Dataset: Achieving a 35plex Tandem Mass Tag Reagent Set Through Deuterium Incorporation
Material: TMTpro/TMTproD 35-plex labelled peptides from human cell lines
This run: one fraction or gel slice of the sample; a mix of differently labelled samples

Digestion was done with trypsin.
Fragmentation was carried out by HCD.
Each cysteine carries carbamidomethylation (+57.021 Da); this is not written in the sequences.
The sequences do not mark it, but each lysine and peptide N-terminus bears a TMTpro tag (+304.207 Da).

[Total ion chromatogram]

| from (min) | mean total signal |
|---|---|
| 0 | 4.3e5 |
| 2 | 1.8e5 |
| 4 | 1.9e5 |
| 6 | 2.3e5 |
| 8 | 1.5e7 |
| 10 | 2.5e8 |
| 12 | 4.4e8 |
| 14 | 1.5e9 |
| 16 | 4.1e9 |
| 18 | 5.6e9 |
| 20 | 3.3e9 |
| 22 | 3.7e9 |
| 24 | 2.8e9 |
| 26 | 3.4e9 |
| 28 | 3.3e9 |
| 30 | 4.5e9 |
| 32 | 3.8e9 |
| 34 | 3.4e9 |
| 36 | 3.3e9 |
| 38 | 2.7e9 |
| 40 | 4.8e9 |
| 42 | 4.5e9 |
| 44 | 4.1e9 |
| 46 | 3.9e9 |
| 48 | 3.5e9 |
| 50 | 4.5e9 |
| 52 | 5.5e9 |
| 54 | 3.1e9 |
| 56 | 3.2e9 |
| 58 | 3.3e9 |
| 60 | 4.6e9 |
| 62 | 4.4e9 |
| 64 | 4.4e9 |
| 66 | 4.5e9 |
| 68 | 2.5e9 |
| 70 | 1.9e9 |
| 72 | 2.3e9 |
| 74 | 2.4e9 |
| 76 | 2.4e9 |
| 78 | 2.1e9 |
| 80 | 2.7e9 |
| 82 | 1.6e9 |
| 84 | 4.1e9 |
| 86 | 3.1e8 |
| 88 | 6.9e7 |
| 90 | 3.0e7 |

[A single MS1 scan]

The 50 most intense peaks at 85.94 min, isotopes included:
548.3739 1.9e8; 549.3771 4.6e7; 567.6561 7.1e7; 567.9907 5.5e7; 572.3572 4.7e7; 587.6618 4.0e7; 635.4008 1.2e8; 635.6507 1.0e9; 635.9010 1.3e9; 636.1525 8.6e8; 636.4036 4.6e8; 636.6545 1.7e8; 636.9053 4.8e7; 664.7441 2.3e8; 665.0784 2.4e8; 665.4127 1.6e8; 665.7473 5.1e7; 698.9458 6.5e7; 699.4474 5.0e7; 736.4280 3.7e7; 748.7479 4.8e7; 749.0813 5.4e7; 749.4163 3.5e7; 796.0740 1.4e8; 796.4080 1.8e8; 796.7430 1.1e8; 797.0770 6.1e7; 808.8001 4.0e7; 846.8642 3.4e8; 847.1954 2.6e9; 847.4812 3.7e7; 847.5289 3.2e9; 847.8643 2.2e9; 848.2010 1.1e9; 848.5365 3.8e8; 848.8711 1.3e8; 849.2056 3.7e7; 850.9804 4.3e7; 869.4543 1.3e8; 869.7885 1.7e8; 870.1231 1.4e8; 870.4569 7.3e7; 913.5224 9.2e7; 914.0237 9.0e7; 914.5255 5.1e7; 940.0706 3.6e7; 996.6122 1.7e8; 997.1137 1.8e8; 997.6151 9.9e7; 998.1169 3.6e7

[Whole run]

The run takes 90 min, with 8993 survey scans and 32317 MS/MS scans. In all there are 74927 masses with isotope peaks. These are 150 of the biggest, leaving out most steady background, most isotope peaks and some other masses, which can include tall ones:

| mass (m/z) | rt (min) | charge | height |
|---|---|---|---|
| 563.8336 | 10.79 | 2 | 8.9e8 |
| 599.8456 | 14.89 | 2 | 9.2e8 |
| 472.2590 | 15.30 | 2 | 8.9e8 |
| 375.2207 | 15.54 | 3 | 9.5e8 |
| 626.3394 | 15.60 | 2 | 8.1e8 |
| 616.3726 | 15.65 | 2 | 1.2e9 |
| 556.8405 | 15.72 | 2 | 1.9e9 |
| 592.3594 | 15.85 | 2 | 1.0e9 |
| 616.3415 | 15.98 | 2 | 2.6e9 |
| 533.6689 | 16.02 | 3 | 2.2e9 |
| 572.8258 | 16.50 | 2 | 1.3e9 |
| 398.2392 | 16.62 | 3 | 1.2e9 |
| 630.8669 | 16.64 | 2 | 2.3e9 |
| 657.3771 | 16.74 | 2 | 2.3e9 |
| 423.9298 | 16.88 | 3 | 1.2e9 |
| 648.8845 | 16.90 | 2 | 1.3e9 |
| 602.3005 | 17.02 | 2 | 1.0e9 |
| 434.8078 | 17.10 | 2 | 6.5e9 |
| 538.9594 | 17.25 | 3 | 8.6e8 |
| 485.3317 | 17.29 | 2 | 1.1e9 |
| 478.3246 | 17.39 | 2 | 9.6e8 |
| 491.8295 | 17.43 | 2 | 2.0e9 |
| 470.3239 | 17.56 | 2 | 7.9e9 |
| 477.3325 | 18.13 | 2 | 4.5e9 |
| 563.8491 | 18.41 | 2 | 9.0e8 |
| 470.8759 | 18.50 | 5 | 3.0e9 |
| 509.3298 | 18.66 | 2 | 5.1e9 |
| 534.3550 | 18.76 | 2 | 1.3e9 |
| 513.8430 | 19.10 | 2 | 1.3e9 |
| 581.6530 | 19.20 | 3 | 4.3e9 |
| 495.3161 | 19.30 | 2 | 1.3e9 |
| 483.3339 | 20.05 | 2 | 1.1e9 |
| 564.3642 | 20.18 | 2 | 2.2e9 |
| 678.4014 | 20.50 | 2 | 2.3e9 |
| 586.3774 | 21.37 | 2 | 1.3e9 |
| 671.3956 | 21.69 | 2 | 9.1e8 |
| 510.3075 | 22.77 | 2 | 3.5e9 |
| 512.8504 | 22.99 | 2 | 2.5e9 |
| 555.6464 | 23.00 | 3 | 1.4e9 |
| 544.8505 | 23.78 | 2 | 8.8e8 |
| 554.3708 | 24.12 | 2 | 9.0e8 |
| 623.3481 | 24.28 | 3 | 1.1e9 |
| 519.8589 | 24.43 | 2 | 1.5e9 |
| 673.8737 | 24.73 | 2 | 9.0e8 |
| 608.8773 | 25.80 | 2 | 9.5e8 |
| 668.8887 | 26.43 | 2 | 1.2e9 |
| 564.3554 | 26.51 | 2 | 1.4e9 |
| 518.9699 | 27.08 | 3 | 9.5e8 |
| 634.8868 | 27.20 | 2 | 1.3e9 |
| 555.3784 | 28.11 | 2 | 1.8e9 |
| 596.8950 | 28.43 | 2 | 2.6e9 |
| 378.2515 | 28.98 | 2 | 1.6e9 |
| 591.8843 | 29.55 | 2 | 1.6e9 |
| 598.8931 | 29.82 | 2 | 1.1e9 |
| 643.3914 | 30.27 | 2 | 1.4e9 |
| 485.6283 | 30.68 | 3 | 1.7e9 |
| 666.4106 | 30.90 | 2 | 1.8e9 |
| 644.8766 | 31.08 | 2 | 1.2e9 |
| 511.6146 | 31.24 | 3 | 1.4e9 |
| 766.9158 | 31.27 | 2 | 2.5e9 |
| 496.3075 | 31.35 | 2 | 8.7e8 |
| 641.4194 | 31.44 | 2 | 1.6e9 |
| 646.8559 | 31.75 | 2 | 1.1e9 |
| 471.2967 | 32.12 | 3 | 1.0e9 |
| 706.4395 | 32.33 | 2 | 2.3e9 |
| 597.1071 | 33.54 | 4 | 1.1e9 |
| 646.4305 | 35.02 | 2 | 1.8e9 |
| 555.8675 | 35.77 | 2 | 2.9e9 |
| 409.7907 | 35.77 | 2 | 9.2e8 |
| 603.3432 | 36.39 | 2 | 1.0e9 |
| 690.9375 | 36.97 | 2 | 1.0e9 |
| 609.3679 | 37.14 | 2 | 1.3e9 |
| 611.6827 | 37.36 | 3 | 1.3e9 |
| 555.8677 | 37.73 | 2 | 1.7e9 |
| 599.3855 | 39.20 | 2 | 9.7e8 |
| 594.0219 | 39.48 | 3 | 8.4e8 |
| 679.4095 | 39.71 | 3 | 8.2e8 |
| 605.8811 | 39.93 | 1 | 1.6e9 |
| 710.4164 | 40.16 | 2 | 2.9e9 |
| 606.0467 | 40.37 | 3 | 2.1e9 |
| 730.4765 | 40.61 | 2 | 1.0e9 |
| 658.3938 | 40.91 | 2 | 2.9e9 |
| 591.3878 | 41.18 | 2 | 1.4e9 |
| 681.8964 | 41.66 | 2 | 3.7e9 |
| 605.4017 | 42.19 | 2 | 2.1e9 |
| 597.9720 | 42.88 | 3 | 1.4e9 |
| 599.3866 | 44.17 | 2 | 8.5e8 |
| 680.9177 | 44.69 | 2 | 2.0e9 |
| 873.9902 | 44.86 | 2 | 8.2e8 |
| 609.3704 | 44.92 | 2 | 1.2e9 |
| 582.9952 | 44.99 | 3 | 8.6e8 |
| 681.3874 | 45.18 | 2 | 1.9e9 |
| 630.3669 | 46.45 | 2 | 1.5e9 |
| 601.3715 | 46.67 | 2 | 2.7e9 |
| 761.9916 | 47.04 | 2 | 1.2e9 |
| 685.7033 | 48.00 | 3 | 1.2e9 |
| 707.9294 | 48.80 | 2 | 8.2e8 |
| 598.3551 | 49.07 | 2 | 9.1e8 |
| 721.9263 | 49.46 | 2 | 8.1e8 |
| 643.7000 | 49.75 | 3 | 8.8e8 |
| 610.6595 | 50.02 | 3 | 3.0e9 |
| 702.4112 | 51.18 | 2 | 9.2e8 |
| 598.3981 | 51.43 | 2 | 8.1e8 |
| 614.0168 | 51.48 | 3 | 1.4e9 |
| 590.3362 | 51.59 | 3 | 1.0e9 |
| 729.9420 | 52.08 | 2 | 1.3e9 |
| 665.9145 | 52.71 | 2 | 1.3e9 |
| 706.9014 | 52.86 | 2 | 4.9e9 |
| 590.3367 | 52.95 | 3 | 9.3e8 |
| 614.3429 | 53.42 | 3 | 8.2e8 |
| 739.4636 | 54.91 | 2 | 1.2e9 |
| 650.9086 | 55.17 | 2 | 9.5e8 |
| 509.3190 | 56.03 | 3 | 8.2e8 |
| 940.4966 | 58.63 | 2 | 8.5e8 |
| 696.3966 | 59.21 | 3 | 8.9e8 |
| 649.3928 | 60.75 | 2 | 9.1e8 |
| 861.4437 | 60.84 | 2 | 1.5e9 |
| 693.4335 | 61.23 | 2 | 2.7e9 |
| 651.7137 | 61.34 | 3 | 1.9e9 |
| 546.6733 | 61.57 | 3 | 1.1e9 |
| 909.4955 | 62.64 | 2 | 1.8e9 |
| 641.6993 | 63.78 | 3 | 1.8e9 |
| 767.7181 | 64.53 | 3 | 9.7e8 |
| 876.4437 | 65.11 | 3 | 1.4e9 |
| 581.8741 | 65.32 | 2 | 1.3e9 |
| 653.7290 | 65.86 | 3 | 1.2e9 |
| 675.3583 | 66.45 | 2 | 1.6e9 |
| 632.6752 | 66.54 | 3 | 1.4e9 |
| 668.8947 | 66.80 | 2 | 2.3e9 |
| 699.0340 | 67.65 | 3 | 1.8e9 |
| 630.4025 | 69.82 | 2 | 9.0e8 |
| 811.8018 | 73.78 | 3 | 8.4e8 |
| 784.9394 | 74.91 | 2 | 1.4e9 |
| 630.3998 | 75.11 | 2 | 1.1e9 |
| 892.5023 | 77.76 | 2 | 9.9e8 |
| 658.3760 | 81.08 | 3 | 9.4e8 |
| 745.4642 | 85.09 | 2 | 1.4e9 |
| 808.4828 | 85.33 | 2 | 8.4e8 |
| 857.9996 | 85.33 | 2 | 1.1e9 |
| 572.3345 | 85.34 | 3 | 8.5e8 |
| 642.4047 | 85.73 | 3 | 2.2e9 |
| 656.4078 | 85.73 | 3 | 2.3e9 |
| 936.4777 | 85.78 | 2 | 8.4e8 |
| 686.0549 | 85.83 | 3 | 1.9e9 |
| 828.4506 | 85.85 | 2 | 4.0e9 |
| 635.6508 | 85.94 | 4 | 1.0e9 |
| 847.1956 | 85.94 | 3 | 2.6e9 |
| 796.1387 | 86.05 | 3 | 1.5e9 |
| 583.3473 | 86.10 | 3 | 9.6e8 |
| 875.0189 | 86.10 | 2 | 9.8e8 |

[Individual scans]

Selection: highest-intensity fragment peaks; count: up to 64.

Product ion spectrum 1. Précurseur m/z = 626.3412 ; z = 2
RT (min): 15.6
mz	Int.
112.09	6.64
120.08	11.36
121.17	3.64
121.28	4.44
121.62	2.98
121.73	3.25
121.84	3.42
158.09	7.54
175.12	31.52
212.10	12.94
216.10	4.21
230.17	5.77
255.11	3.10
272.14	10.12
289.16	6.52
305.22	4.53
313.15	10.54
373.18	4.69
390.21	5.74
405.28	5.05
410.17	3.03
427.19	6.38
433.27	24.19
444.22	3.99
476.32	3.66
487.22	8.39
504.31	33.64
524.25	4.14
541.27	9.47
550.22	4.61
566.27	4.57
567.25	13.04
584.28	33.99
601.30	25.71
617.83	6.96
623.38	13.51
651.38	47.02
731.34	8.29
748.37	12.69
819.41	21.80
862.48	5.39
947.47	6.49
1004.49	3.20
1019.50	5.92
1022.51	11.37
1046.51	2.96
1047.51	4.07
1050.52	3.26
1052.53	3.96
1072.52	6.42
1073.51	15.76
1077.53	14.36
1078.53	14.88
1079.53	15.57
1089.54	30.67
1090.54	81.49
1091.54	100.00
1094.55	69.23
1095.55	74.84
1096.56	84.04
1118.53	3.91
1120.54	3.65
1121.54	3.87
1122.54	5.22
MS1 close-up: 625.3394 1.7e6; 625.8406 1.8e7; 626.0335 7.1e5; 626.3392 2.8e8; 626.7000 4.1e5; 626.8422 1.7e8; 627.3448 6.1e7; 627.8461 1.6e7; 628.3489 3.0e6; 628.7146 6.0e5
Peak annotations: immonium R-NH3 (112.09); immonium F (120.08); y1-NH3 (158.09); y1 (175.12); y2-NH3 (272.14); y2 (289.16); intact tag (305.22); int. PNT (313.15); y3-NH3 (373.18); y3 (390.21); a1 (405.28); int. PNTN (427.19); b1 (433.27); a2 (476.32); y4-NH3 (487.22); b2 (504.31); y5-NH3 (584.28); y5 (601.30); p-NH3 2+ (617.83); a3 (623.38); b3 (651.38); y6-NH3 (731.34); y6 (748.37); y7 (819.41); b5 (862.48)
ID: QAFPNTNR - high
Protein: Elongation factor 1-gamma (EEF1G, P26641)

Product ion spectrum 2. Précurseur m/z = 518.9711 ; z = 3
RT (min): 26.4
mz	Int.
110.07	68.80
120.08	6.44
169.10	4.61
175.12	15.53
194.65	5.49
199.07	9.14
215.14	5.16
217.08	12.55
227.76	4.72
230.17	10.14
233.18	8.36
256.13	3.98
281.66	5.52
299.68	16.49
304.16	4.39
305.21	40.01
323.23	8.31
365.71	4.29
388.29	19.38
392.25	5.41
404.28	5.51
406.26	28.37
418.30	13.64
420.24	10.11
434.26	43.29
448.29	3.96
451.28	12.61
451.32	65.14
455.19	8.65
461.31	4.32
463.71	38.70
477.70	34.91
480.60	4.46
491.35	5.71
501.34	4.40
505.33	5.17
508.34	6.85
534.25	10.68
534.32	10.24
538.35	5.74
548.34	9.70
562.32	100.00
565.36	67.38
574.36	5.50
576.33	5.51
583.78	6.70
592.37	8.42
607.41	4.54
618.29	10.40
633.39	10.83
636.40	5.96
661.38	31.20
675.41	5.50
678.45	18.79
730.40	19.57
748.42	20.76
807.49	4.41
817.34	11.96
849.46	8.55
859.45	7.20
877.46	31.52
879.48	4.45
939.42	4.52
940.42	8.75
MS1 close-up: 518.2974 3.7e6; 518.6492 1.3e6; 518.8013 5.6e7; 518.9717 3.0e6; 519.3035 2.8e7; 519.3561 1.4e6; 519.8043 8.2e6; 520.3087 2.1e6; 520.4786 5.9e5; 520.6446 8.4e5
Peak annotations: int. SE-H2O (199.07); int. SE (217.08); intact tag (305.21); a1 (406.26); b1 (434.26); y1 (451.32); a2 (534.32); y2-NH3 (548.34); b2 (562.32); y2 (565.36); a3 (633.39); b3 (661.38); y3 (678.45); b4-H2O (730.40); b4 (748.42); y4 (807.49); a5 (849.46); b5-H2O (859.45); b5 (877.46)
ID: EQVSELNK - high
Protein: Melanoma inhibitory activity protein 2 (MIA2, Q96PC5) (or a close relative)

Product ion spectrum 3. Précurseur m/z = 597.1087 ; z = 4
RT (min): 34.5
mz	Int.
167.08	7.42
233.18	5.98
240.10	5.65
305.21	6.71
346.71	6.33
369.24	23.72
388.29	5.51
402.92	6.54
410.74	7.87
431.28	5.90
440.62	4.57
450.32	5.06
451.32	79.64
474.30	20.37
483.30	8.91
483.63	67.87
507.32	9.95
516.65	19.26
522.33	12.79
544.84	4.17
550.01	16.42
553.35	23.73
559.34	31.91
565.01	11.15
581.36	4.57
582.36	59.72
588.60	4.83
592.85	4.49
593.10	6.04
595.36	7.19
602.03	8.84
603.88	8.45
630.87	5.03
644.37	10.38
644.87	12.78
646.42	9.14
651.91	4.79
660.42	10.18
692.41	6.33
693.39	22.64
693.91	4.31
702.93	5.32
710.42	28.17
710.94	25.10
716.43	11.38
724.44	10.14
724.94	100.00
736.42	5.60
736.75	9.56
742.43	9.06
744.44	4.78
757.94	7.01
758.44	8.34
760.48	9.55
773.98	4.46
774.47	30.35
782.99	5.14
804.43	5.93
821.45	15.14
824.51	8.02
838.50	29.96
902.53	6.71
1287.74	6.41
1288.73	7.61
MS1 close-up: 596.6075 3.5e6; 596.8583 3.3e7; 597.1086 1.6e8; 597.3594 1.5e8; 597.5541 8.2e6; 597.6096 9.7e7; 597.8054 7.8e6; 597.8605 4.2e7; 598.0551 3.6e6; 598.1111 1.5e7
Peak annotations: intact tag (305.21); b4 3+ (369.24); b5 3+ (402.92); b6 3+ (440.62); y1 (451.32); b7 3+ (483.63); b8 3+ (516.65); b4-NH3 2+ (544.84); b4 2+ (553.35); b9 3+ (559.34); y2 (582.36); p-NH3 4+ (592.85); p-NH3 4+ isotope (593.10); b5-NH3 2+ (595.36); b10 3+ (602.03); b5 2+ (603.88); b6-NH3 2+ (651.91); b6 2+ (660.42); y3-H2O (692.41); y3-NH3 (693.39); y3 (710.42); b7-NH3 2+ (716.43); b7 2+ (724.94); b8 2+ (774.47); y4-NH3 (821.45); b9 2+ (838.50); b10 2+ (902.53)
ID: RKPDTIEVQQMK - high
Protein: Ezrin (EZR, P15311) (or a close relative)

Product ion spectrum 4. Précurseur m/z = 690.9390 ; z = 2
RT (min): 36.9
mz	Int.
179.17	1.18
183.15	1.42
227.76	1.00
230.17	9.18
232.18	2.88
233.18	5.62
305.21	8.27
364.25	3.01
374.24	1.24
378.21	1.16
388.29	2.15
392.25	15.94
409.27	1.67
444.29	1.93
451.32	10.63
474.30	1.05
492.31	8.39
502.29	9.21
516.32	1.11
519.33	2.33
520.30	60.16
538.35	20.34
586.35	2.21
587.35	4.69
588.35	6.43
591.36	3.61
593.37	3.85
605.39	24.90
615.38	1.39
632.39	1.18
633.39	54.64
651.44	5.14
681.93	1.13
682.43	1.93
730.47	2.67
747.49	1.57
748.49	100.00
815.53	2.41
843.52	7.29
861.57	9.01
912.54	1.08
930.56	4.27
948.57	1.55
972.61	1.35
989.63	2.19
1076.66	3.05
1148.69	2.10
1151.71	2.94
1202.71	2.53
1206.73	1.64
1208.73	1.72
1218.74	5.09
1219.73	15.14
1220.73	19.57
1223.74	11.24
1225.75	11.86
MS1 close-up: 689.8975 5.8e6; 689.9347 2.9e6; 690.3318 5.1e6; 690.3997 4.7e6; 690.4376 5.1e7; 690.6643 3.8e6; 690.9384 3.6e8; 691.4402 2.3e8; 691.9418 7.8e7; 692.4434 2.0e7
Peak annotations: intact tag (305.21); a1 (364.25); b1 (392.25); y1 (451.32); a2 (492.31); b2-H2O (502.29); b2 (520.30); y2 (538.35); a3 (605.39); b3-H2O (615.38); b3 (633.39); y3 (651.44); p-H2O 2+ (681.93); p-NH3 2+ (682.43); y4-H2O (730.47); y4 (748.49); a5 (815.53); b5 (843.52); y5 (861.57); b6-H2O (912.54); b6 (930.56); y6-NH3 (972.61); y6 (989.63)
ID: SQIPLSK - high
Protein: X-ray repair cross-complementing protein 5 (XRCC5, P13010)

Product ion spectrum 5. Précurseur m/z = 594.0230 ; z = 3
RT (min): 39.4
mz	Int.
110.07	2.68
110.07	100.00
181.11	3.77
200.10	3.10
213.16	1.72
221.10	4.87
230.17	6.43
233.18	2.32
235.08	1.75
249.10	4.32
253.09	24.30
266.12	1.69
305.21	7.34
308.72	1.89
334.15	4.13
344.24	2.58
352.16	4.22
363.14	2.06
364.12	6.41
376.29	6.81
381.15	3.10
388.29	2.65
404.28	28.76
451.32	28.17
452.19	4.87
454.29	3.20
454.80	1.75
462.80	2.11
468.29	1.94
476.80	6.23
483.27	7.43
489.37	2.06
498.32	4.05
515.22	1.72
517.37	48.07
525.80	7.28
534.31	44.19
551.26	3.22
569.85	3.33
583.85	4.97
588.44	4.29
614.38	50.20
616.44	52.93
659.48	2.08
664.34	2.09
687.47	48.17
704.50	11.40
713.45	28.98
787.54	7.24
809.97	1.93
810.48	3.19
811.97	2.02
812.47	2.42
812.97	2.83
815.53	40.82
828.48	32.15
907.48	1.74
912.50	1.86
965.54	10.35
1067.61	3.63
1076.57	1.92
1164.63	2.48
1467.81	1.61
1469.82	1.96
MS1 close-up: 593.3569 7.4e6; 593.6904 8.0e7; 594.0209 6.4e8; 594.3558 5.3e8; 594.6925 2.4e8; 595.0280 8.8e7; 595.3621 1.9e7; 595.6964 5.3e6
Peak annotations: immonium H (110.07); int. AQ (200.10); int. LV (213.16); int. HD (253.09); int. QH (266.12); intact tag (305.21); int. HDV (352.16); a1 (376.29); int. QHD (381.15); b1 (404.28); y1 (451.32); int. AQHD (452.19); b6-NH3 2+ (468.29); b6 2+ (476.80); y5 2+ (483.27); a2 (489.37); int. HDVY (515.22); b2 (517.37); b7-NH3 2+ (525.80); b7 2+ (534.31); b8 2+ (583.85); a3 (588.44); y2 (614.38); b3 (616.44); a4 (659.48); b4 (687.47); y3 (713.45); a5 (787.54); b5 (815.53); y4 (828.48); y5 (965.54); b7 (1067.61); y6-NH3 (1076.57); y7 (1164.63)
ID: VLVAQHDVYK - high
Protein: Electron transfer flavoprotein subunit alpha, mitochondrial (ETFA, P13804)

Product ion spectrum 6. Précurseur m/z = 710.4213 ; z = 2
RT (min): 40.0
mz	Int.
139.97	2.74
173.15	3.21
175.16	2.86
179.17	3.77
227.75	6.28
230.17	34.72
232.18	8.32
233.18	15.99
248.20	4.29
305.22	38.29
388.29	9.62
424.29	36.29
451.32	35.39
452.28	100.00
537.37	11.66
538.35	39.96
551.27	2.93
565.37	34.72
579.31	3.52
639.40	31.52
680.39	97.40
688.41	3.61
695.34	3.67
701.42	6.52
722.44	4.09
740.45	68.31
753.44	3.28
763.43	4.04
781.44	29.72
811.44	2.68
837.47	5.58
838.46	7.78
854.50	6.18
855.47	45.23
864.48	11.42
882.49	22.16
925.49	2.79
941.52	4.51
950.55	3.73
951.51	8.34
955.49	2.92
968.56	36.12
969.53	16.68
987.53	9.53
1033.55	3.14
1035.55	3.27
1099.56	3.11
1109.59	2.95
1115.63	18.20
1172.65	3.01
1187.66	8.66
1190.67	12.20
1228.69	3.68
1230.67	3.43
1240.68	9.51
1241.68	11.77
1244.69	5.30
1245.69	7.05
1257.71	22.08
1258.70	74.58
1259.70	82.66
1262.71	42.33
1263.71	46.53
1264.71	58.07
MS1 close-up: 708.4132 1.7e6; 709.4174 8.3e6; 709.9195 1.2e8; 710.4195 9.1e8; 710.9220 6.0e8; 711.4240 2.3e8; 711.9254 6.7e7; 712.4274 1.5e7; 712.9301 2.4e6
Peak annotations: intact tag (305.22); a1 (424.29); y1 (451.32); b1 (452.28); a2 (537.37); y2 (538.35); b2 (565.37); y3 (639.40); b3 (680.39); p-H2O 2+ (701.42); y4-H2O (722.44); y4 (740.45); a4 (753.44); b4-H2O (763.43); b4 (781.44); y5-H2O (837.47); a5 (854.50); y5 (855.47); b5-H2O (864.48); b5 (882.49); a6 (941.52); y6-H2O (950.55); b6-H2O (951.51); y6 (968.56); b6 (969.53)
ID: FIDTTSK - high
Protein: Large ribosomal subunit protein uL3 (RPL3, P39023) (or a close relative)

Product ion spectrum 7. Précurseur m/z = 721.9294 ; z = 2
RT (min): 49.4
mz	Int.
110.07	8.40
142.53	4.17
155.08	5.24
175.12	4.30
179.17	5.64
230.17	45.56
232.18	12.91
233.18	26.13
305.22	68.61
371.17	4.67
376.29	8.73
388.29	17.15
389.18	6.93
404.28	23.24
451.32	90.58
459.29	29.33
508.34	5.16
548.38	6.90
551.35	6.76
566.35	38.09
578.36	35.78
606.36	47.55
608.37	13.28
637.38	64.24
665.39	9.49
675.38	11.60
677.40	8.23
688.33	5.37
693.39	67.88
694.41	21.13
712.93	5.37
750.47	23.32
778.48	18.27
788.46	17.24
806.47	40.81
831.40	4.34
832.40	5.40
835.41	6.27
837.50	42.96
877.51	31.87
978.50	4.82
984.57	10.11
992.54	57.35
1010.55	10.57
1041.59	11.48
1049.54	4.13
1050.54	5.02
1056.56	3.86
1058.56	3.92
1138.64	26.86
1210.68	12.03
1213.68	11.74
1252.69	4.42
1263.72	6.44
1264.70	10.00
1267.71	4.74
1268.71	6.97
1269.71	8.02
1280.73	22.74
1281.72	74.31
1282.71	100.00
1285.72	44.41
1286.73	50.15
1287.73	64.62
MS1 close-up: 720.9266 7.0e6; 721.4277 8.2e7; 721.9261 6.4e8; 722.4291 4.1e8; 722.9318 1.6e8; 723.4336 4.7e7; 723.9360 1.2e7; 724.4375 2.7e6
Peak annotations: intact tag (305.22); y1 (451.32); b2 (459.29); y2 (566.35); a3 (578.36); b3 (606.36); y3 (637.38); a4 (665.39); b4-H2O (675.38); b4 (693.39); p-H2O 2+ (712.93); y4 (750.47); a5 (778.48); b5-H2O (788.46); b5 (806.47); y5 (837.50); b6 (877.51); y6 (984.57); b7 (992.54); y7 (1041.59)
ID: PGFSIADK - high
Protein: Large ribosomal subunit protein uL5 (RPL11, P62913)

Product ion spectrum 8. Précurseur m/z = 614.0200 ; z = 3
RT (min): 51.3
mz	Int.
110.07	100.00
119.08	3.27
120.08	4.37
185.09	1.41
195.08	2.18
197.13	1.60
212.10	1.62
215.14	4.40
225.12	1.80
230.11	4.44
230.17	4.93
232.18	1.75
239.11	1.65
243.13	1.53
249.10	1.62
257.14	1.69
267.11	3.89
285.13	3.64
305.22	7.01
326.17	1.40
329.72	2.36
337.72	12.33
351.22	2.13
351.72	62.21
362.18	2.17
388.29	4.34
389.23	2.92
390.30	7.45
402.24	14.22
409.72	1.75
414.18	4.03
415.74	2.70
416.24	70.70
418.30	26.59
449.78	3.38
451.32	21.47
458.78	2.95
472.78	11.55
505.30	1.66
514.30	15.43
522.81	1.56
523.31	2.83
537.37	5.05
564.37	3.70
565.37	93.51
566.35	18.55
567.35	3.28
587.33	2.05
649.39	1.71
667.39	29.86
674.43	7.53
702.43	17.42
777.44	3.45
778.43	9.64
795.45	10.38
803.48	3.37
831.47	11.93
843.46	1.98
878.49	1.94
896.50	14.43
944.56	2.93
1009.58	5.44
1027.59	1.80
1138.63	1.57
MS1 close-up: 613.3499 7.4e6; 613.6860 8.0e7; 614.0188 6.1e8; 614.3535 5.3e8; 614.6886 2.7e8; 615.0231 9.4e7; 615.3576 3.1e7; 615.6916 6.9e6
Peak annotations: immonium H (110.07); immonium F (120.08); int. LT-H2O (197.13); int. TQ-H2O (212.10); int. LT (215.14); int. EL-H2O (225.12); int. TQ (230.11); int. HE-CO (239.11); int. EL (243.13); int. HE-H2O (249.10); int. FH-CO (257.14); int. HE (267.11); int. FH (285.13); intact tag (305.22); b3 2+ (351.72); y4-H2O 2+ (389.23); a1 (390.30); int. FHE (414.18); b4 2+ (416.24); b1 (418.30); y1 (451.32); b5 2+ (472.78); y6 2+ (505.30); b6-H2O 2+ (514.30); b6 2+ (523.31); a2 (537.37); b2 (565.37); b7 2+ (587.33); y3-H2O (649.39); y3 (667.39); a3 (674.43); b3 (702.43); y4-H2O (777.44); y4-NH3 (778.43); y4 (795.45); a4 (803.48); b4 (831.47); y5-H2O (878.49); y5 (896.50); b5 (944.56); y6 (1009.58); b6-H2O (1027.59); y7 (1138.63)
ID: IFHELTQTDK - high
Protein: C-1-tetrahydrofolate synthase, cytoplasmic (MTHFD1, P11586)

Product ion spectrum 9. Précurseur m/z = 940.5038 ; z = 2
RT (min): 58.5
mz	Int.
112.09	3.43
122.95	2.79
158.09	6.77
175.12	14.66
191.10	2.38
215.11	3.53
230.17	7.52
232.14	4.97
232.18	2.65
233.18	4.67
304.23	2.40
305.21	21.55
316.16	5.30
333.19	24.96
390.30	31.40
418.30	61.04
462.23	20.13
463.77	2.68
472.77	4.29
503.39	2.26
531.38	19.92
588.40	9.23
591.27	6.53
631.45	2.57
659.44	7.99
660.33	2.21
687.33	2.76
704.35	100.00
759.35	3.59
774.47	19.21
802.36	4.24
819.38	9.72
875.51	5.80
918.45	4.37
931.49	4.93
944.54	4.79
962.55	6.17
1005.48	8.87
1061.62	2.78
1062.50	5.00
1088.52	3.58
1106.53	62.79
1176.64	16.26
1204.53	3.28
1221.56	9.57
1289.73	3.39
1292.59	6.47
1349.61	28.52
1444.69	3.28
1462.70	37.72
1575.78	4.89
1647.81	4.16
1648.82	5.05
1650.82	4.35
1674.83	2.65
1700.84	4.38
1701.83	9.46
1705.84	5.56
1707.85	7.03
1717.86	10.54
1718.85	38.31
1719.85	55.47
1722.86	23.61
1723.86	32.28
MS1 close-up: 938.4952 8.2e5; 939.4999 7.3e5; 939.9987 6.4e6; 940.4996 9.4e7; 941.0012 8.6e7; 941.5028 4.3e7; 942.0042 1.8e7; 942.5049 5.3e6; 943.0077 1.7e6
Peak annotations: immonium R-NH3 (112.09); y1-NH3 (158.09); y1 (175.12); y2-NH3 (215.11); y2 (232.14); intact tag (305.21); y3-NH3 (316.16); y3 (333.19); a1 (390.30); b1 (418.30); y4 (462.23); a2 (503.39); b2 (531.38); b3 (588.40); y5 (591.27); a4 (631.45); b4 (659.44); y6-NH3 (687.33); y6 (704.35); b5 (774.47); y7-NH3 (802.36); y7 (819.38); b6 (875.51); y8 (918.45); p-H2O 2+ (931.49); b7-H2O (944.54); b7 (962.55); y9 (1005.48); b8 (1061.62); y10-H2O (1088.52); y10 (1106.53); b9 (1176.64); y11-NH3 (1204.53); y11 (1221.56); b10 (1289.73); y12 (1292.59); y13 (1349.61); y14-H2O (1444.69); y14 (1462.70)
ID: ILGADTSVDLEETGR - high
Protein: ATP synthase F(1) complex subunit alpha, mitochondrial (ATP5F1A, P25705)

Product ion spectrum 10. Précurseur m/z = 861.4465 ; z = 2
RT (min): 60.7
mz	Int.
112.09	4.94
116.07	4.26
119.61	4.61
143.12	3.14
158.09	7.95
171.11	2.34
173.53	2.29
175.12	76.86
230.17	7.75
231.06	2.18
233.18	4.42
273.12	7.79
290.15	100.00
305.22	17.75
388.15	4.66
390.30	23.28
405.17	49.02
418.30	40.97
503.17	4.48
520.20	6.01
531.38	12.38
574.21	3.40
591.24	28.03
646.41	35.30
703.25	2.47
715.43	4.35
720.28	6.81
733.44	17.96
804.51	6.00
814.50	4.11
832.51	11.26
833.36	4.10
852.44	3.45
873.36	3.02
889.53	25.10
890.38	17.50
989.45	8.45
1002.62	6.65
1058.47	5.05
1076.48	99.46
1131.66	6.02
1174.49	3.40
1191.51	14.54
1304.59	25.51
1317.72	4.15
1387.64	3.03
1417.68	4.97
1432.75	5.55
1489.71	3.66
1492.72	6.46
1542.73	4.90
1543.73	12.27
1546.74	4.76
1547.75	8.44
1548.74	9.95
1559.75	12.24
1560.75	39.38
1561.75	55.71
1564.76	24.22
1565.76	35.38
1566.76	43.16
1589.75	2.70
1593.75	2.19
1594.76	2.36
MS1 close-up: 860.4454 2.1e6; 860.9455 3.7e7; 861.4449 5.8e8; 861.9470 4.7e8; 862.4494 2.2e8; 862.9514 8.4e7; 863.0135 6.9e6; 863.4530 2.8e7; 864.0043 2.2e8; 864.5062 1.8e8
Peak annotations: immonium R-NH3 (112.09); int. GI-CO (143.12); y1-NH3 (158.09); int. GI (171.11); y1 (175.12); int. DD (231.06); y2-NH3 (273.12); y2 (290.15); intact tag (305.22); y3-NH3 (388.15); a1 (390.30); y3 (405.17); b1 (418.30); y4-NH3 (503.17); y4 (520.20); b2 (531.38); y5-NH3 (574.21); y5 (591.24); b3 (646.41); y6-NH3 (703.25); b4-H2O (715.43); y6 (720.28); b4 (733.44); a5 (804.51); b5-H2O (814.50); b5 (832.51); y7 (833.36); p-H2O 2+ (852.44); y8-NH3 (873.36); b6 (889.53); y8 (890.38); y9 (989.45); b7 (1002.62); y10-H2O (1058.47); y10 (1076.48); b8 (1131.66); y11-NH3 (1174.49); y11 (1191.51); y12 (1304.59); b10 (1317.72); b11 (1432.75)
ID: ILDSVGIEADDDR - high
Protein: Large ribosomal subunit protein P2 (RPLP2, P05387)

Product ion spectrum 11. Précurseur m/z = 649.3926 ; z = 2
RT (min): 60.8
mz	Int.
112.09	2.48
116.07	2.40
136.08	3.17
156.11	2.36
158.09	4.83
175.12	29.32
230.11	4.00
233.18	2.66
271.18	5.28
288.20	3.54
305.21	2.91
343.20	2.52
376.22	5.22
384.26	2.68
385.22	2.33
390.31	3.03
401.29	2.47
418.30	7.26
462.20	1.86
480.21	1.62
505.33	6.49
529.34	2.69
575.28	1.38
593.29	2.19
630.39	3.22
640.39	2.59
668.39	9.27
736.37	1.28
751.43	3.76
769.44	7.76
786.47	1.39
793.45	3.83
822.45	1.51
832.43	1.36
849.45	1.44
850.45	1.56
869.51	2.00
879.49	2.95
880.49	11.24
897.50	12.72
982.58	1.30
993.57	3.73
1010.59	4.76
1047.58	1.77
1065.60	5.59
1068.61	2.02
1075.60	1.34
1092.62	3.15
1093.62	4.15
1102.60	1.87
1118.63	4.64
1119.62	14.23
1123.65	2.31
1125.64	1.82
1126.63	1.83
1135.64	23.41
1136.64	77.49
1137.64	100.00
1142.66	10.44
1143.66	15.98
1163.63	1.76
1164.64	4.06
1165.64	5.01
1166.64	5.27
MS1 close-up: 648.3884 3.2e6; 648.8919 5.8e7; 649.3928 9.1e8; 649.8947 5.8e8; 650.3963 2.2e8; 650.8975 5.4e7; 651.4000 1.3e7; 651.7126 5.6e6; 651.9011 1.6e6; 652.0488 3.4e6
Peak annotations: immonium R-NH3 (112.09); immonium Y (136.08); y1-NH3 (158.09); y1 (175.12); y2-NH3 (271.18); y2 (288.20); intact tag (305.21); int. TQL (343.20); y3-NH3 (384.26); a1 (390.31); y3 (401.29); b1 (418.30); int. SYTQ (480.21); b2 (505.33); y4 (529.34); y5 (630.39); p-H2O 2+ (640.39); b3 (668.39); b4-H2O (751.43); b4 (769.44); y6 (793.45); a5 (869.51); b5-H2O (879.49); y7 (880.49); b5 (897.50); a6 (982.58); b6 (1010.59)
ID: LSYTQLLR - high
Protein: Plectin (PLEC, Q15149)

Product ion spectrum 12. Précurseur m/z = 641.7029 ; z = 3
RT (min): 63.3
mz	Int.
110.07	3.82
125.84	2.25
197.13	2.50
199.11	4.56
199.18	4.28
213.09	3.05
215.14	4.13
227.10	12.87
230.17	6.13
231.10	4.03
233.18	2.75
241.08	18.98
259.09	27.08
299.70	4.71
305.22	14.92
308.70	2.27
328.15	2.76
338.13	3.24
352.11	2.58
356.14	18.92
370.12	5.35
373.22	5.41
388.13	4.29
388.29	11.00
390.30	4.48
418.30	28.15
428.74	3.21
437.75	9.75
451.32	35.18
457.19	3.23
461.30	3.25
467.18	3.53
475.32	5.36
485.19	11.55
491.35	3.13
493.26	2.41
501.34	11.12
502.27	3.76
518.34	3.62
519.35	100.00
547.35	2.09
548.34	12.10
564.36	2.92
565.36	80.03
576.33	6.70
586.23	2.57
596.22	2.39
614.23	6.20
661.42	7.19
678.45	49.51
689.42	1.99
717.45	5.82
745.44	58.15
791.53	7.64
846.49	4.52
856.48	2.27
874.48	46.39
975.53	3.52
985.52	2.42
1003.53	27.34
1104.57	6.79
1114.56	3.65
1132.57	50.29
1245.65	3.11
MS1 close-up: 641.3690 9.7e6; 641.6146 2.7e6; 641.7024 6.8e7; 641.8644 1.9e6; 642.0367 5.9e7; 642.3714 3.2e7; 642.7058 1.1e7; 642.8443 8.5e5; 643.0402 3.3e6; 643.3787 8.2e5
Peak annotations: int. TP (199.11); int. PE (227.10); int. EE-CO (231.10); int. EE-H2O (241.08); int. EE (259.09); intact tag (305.22); int. TPE (328.15); int. PEE-H2O (338.13); int. PEE (356.14); int. EEE-H2O (370.12); int. EEE (388.13); a1 (390.30); b1 (418.30); y1 (451.32); int. TPEE (457.19); int. PEEE (485.19); a2 (491.35); b2-H2O (501.34); b2 (519.35); y2-H2O (547.35); y2-NH3 (548.34); y2 (565.36); int. PEEEE (614.23); y3-NH3 (661.42); y3 (678.45); a4 (717.45); b4 (745.44); y4 (791.53); a5 (846.49); b5-H2O (856.48); b5 (874.48); a6 (975.53); b6-H2O (985.52); b6 (1003.53); a7 (1104.57); b7-H2O (1114.56); b7 (1132.57); b8 (1245.65)
ID: LTPEEEEILNK - high
Protein: Small ribosomal subunit protein eS8 (RPS8, P62241)

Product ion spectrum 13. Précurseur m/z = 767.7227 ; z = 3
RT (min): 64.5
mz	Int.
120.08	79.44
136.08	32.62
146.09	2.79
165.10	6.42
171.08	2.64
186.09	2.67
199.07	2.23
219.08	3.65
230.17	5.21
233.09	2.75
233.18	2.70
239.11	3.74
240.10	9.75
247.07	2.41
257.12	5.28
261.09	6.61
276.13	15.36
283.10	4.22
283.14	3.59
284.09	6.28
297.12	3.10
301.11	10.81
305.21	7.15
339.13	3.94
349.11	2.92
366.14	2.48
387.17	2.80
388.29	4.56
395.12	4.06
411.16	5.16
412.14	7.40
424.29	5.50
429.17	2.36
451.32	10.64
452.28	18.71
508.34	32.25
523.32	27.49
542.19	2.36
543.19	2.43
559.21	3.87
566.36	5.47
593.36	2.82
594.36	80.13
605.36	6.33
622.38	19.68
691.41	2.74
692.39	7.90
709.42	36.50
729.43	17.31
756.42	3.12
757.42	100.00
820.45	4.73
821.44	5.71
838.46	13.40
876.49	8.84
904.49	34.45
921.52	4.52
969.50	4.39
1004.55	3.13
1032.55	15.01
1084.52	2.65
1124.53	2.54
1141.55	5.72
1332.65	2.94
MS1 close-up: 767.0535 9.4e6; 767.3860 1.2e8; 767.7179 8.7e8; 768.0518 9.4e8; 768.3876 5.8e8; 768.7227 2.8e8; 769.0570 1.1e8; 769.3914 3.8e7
Peak annotations: immonium F (120.08); immonium Y (136.08); int. QG (186.09); int. DM-CO (219.08); int. ME-CO (233.09); int. DM (247.07); int. QQ (257.12); int. ME (261.09); int. FQ (276.13); int. QGD (301.11); intact tag (305.21); a1 (424.29); int. QQGD (429.17); y1 (451.32); b1 (452.28); y2 (508.34); b2 (523.32); a3 (566.36); b3 (594.36); y3-NH3 (605.36); y3 (622.38); y4-H2O (691.41); y4-NH3 (692.39); y4 (709.42); a4 (729.43); b4 (757.42); y5-H2O (820.45); y5-NH3 (821.44); y5 (838.46); a5 (876.49); b5 (904.49); y6 (969.50); a6 (1004.55); b6 (1032.55); y7 (1084.52); y8-NH3 (1124.53); y8 (1141.55); b9 (1332.65)
ID: FAAYFQQGDMESNGK - high
Protein: Glucose-6-phosphate isomerase (GPI, P06744)

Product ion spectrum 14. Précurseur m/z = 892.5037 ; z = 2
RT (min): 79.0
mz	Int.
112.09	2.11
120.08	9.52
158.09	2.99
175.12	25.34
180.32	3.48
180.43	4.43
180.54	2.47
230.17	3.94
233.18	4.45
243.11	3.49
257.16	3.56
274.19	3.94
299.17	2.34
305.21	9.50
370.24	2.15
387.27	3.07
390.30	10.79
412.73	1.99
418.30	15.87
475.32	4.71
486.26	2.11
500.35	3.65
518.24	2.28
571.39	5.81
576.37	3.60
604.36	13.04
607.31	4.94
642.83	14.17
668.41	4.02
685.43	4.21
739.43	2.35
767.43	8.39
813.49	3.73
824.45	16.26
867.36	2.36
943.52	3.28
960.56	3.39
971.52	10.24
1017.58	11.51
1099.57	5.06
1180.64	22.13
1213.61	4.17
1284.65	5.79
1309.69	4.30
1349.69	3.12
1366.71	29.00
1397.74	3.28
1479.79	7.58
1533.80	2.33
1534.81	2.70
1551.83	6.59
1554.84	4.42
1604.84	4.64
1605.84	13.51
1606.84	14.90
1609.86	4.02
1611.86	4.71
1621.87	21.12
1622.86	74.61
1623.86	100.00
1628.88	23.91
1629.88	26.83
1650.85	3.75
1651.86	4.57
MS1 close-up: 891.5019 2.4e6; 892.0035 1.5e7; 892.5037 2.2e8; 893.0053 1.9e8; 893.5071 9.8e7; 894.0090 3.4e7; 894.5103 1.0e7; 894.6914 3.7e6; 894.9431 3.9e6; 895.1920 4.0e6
Peak annotations: immonium R-NH3 (112.09); immonium F (120.08); y1-NH3 (158.09); y1 (175.12); y2-NH3 (257.16); y2 (274.19); int. NAL (299.17); intact tag (305.21); y3-NH3 (370.24); y3 (387.27); a1 (390.30); b1 (418.30); b2 (475.32); y4 (500.35); y5 (571.39); a3 (576.37); b3 (604.36); y6-NH3 (668.41); y6 (685.43); a4 (739.43); b4 (767.43); y7 (813.49); b5 (824.45); a6 (943.52); y8 (960.56); b6 (971.52); y9 (1017.58); b7 (1099.57); y10 (1180.64); b8 (1213.61); b9 (1284.65); y11 (1309.69); y12-NH3 (1349.69); y12 (1366.71); b10 (1397.74)
ID: LGEYGFQNALIVR - high
Protein: Albumin (ALB, P02769, Bos taurus), a common contaminant

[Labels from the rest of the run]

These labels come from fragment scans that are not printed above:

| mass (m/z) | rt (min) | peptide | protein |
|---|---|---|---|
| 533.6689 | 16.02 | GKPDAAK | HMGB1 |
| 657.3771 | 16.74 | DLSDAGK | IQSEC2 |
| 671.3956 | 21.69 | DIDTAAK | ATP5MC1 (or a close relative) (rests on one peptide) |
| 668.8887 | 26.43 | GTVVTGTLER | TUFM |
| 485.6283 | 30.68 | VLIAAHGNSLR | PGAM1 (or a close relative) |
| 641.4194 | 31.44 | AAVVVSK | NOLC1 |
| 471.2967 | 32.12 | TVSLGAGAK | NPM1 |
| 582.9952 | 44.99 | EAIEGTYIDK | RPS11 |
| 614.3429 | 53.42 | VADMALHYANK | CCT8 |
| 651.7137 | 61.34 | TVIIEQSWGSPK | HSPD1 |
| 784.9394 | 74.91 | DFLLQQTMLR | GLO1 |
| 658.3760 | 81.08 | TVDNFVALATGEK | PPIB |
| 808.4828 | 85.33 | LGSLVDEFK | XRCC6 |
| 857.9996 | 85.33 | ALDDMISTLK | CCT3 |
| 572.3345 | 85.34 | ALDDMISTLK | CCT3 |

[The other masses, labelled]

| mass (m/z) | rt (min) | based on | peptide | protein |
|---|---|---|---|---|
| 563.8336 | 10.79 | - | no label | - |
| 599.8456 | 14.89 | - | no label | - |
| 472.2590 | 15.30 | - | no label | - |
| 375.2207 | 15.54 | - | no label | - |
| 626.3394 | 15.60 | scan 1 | QAFPNTNR | EEF1G |
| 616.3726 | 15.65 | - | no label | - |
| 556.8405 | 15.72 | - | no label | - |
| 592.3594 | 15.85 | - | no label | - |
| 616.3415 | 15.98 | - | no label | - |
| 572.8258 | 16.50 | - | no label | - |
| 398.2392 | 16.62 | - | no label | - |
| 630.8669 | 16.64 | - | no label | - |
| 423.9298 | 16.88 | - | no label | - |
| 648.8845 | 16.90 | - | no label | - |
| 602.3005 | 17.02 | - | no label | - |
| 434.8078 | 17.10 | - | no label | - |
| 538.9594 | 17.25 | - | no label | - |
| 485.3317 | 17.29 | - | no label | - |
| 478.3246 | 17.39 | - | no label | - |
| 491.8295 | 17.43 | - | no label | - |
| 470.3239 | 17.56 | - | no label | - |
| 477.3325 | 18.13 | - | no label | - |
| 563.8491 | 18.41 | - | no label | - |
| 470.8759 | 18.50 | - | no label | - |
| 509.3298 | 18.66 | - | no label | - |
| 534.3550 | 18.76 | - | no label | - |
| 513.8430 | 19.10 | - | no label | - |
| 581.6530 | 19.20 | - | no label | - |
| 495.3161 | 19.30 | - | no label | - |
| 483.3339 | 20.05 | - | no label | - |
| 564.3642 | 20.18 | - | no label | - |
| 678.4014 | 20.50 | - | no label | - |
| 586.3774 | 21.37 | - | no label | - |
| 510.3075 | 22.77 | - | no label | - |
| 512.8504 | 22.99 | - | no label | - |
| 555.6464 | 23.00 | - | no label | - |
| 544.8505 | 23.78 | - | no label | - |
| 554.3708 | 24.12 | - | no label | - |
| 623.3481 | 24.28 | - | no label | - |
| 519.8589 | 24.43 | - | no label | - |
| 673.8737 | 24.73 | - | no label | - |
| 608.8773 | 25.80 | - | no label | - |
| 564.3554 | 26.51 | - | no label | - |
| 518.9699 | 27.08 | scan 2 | EQVSELNK | MIA2 (or a close relative) |
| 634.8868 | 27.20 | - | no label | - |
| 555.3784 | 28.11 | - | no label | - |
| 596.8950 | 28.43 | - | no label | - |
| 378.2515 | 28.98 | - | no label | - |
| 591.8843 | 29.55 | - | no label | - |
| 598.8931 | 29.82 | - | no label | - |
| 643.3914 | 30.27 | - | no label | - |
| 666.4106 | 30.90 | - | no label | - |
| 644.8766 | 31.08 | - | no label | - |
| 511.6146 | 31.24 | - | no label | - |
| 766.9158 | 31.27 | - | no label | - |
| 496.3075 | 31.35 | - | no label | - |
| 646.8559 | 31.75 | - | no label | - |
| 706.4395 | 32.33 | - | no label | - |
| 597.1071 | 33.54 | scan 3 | RKPDTIEVQQMK | EZR (or a close relative) |
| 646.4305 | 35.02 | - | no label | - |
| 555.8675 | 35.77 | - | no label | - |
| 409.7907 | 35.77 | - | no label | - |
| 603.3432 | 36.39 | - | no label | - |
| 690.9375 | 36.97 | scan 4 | SQIPLSK | XRCC5 |
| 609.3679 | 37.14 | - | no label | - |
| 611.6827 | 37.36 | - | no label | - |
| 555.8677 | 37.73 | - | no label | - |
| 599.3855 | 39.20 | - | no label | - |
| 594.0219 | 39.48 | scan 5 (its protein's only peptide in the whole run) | VLVAQHDVYK | ETFA (rests on one peptide) |
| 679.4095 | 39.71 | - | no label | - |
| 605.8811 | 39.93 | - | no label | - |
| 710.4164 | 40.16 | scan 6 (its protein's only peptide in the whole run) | FIDTTSK | RPL3 (or a close relative) (rests on one peptide) |
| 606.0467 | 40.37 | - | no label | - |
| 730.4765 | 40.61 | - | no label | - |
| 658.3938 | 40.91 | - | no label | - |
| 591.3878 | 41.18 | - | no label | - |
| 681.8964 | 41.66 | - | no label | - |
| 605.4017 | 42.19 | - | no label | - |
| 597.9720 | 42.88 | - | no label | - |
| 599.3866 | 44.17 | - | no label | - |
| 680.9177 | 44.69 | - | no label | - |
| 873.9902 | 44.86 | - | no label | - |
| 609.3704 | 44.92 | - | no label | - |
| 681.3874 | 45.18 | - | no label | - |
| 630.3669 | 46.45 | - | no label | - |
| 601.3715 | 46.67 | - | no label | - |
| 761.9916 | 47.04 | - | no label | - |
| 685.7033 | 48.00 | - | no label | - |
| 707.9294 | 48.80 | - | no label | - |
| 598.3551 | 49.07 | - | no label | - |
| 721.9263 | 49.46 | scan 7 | PGFSIADK | RPL11 |
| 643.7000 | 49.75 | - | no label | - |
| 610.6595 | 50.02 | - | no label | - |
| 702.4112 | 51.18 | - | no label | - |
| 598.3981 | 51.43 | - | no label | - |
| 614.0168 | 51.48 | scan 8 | IFHELTQTDK | MTHFD1 |
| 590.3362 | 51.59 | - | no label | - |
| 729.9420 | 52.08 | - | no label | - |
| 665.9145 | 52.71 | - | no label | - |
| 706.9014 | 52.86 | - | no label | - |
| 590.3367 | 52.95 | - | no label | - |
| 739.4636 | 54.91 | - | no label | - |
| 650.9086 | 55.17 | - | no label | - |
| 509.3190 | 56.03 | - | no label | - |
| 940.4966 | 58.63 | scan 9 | ILGADTSVDLEETGR | ATP5F1A |
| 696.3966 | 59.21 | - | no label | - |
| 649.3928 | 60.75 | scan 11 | LSYTQLLR | PLEC |
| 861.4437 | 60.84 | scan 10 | ILDSVGIEADDDR | RPLP2 |
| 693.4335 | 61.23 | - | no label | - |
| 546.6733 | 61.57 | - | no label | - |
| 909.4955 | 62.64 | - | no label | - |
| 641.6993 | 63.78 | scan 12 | LTPEEEEILNK | RPS8 |
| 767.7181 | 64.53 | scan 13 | FAAYFQQGDMESNGK | GPI |
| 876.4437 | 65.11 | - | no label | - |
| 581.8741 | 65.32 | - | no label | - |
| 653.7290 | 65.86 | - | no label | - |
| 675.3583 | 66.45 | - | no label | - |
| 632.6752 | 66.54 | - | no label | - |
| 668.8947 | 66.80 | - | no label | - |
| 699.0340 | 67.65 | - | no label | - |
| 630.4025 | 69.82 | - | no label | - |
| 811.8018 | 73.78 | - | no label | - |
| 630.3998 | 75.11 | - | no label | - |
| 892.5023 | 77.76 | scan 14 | LGEYGFQNALIVR | ALB of Bos taurus, a contaminant |
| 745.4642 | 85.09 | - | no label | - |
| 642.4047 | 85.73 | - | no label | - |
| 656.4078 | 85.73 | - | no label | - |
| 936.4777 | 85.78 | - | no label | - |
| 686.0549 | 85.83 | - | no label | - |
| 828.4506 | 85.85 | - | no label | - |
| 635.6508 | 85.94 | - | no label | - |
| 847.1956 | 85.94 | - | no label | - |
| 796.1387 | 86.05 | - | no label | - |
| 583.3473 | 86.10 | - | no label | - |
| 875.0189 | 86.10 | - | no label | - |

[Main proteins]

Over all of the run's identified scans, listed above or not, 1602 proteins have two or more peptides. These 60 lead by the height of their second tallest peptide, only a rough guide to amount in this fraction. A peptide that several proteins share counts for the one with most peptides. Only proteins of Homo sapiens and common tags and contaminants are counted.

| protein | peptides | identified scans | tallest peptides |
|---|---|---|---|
| Small ribosomal subunit protein uS15 (RPS13, P62277) | 2 | 7 | 1.2e9 1.1e9 |
| Peptidyl-prolyl cis-trans isomerase B (PPIB, P23284) | 4 | 10 | 1.4e9 9.4e8 1.6e7 |
| Glucose-6-phosphate isomerase (GPI, P06744) | 7 | 14 | 9.7e8 6.0e8 3.1e7 |
| Heat shock protein HSP 90-beta (HSP90AB1, P08238) | 22 | 38 | 2.1e9 5.9e8 1.7e8 |
| Nucleophosmin (NPM1, P06748) | 6 | 14 | 1.0e9 4.9e8 5.2e7 |
| T-complex protein 1 subunit theta (CCT8, P50990) | 9 | 19 | 8.2e8 4.8e8 6.0e7 |
| Eukaryotic translation initiation factor 3 subunit C-like protein (EIF3CL, B5ME19) (or a close relative) | 5 | 6 | 5.0e8 4.7e8 2.4e8 |
| Myosin-9 (MYH9, P35579) | 13 | 15 | 6.3e8 4.3e8 1.7e8 |
| Ezrin (EZR, P15311) | 7 | 14 | 1.1e9 4.0e8 3.1e8 |
| Annexin A1 (ANXA1, P04083) | 3 | 6 | 7.5e8 4.0e8 3.6e7 |
| Actin, cytoplasmic 2 (ACTG1, P63261) (or a close relative) | 13 | 39 | 8.1e8 3.6e8 3.3e8 |
| ATP synthase F(1) complex subunit alpha, mitochondrial (ATP5F1A, P25705) | 6 | 16 | 8.5e8 3.5e8 1.7e8 |
| Splicing factor 3B subunit 2 (SF3B2, Q13435) | 3 | 5 | 3.5e8 3.5e8 0 |
| Alpha-1-antiproteinase (SERPINA1, P34955, Bos taurus), a common contaminant | 7 | 11 | 7.7e8 3.4e8 3.2e8 |
| Plectin (PLEC, Q15149) | 28 | 36 | 9.1e8 3.3e8 2.1e8 |
| Lactoylglutathione lyase (GLO1, Q04760) | 2 | 12 | 1.4e9 3.3e8 |
| Chromodomain-helicase-DNA-binding protein 4 (CHD4, Q14839) | 4 | 5 | 7.2e8 3.3e8 7.5e7 |
| Coatomer subunit delta (ARCN1, P48444) | 4 | 4 | 3.1e8 2.8e8 8.4e6 |
| Basigin (BSG, P35613) | 3 | 4 | 3.0e8 2.8e8 4.6e7 |
| A-kinase anchor protein 12 (AKAP12, Q02952) | 6 | 6 | 3.3e8 2.7e8 1.2e8 |
| Microtubule-associated protein 4 (MAP4, P27816) | 6 | 9 | 2.8e8 2.5e8 1.9e7 |
| Neuroblast differentiation-associated protein AHNAK (AHNAK, Q09666) | 22 | 41 | 4.8e8 2.4e8 2.1e8 |
| Poly(rC)-binding protein 1 (PCBP1, Q15365) | 7 | 15 | 3.4e8 2.4e8 5.1e7 |
| Histone H4 (H4C1, P62805) | 4 | 16 | 2.7e8 2.2e8 6.0e7 |
| Phosphoglycerate mutase 1 (PGAM1, P18669) | 4 | 8 | 1.7e9 2.2e8 1.0e6 |
| T-complex protein 1 subunit gamma (CCT3, P49368) | 5 | 20 | 1.1e9 2.1e8 1.7e8 |
| T-complex protein 1 subunit zeta (CCT6A, P40227) | 8 | 11 | 5.6e8 2.1e8 4.4e7 |
| Large ribosomal subunit protein uL18 (RPL5, P46777) | 5 | 11 | 4.8e8 2.1e8 8.4e7 |
| Peroxiredoxin-6 (PRDX6, P30041) | 6 | 10 | 2.3e8 2.1e8 6.8e7 |
| Splicing factor 3A subunit 3 (SF3A3, Q12874) | 3 | 4 | 3.8e8 2.1e8 8.8e6 |
| Elongation factor 1-alpha 1 (EEF1A1, P68104) (or a close relative) | 7 | 13 | 1.1e9 2.0e8 7.0e7 |
| Poly [ADP-ribose] polymerase 1 (PARP1, P09874) | 4 | 6 | 2.6e8 2.0e8 1.1e8 |
| Small ribosomal subunit protein RACK1 (RACK1, P63244) | 3 | 4 | 2.9e8 2.0e8 1.7e7 |
| Splicing factor, proline- and glutamine-rich (SFPQ, P23246) | 7 | 19 | 3.3e8 1.9e8 1.4e8 |
| Lamin-B1 (LMNB1, P20700) | 5 | 8 | 2.2e8 1.9e8 1.3e8 |
| Protein disulfide-isomerase (P4HB, P07237) | 5 | 8 | 5.1e8 1.9e8 1.0e8 |
| Ras GTPase-activating-like protein IQGAP1 (IQGAP1, P46940) | 6 | 8 | 3.1e8 1.7e8 6.0e7 |
| GTP-binding protein 4 (GTPBP4, Q9BZE4) | 2 | 5 | 3.2e8 1.7e8 |
| Dynein light chain roadblock-type 1 (DYNLRB1, Q9NP97) | 3 | 4 | 2.2e8 1.7e8 2.6e6 |
| Nucleolar RNA helicase 2 (DDX21, Q9NR30) | 6 | 10 | 1.8e8 1.6e8 7.3e6 |
| Polyadenylate-binding protein 4 (PABPC4, Q13310) | 3 | 4 | 1.7e8 1.6e8 2.3e6 |
| Kinesin-1 heavy chain (KIF5B, P33176) | 4 | 7 | 2.9e8 1.5e8 2.6e7 |
| Annexin A6 (ANXA6, P08133) | 3 | 5 | 3.6e8 1.5e8 4.0e6 |
| Phosphatidylethanolamine-binding protein 1 (PEBP1, P30086) | 3 | 4 | 3.6e8 1.5e8 3.5e6 |
| Puromycin-sensitive aminopeptidase (NPEPPS, P55786) (or a close relative) | 2 | 2 | 1.7e8 1.5e8 |
| Pre-mRNA-processing-splicing factor 8 (PRPF8, Q6P2Q9) | 11 | 17 | 1.7e8 1.4e8 5.3e7 |
| L-lactate dehydrogenase A chain (LDHA, P00338) | 6 | 8 | 2.8e8 1.4e8 2.2e7 |
| Heterogeneous nuclear ribonucleoprotein K (HNRNPK, P61978) | 7 | 7 | 2.1e8 1.4e8 7.2e6 |
| T-complex protein 1 subunit delta (CCT4, P50991) | 5 | 6 | 2.2e8 1.4e8 1.7e7 |
| Apoptotic chromatin condensation inducer in the nucleus (ACIN1, Q9UKV3) | 4 | 4 | 1.8e8 1.4e8 2.2e7 |
| Glycogen phosphorylase, liver form (PYGL, P06737) | 2 | 2 | 1.7e8 1.4e8 |
| Alpha-enolase (ENO1, P06733) | 9 | 33 | 3.2e8 1.3e8 1.1e8 |
| Leucine-rich PPR motif-containing protein, mitochondrial (LRPPRC, P42704) | 11 | 14 | 2.7e8 1.3e8 6.1e7 |
| Filamin-A (FLNA, P21333) | 9 | 9 | 2.5e8 1.3e8 1.3e8 |
| Ubiquitin-like modifier-activating enzyme 1 (UBA1, P22314) | 9 | 9 | 2.2e8 1.3e8 3.6e7 |
| Alpha-2-macroglobulin (A2M, Q7SIH1, Bos taurus), a common contaminant | 8 | 8 | 1.7e8 1.3e8 5.2e7 |
| (E3-independent) E2 ubiquitin-conjugating enzyme (UBE2O, Q9C0C9) | 5 | 7 | 1.5e8 1.3e8 7.7e7 |
| Proteasome subunit beta type-5 (PSMB5, P28074) | 5 | 6 | 5.8e8 1.3e8 5.4e7 |
| Retinaldehyde dehydrogenase 3 (ALDH1A3, P47895) | 3 | 6 | 1.8e8 1.3e8 1.6e7 |
| Small ribosomal subunit protein eS4, X isoform (RPS4X, P62701) | 4 | 4 | 3.8e8 1.3e8 2.8e7 |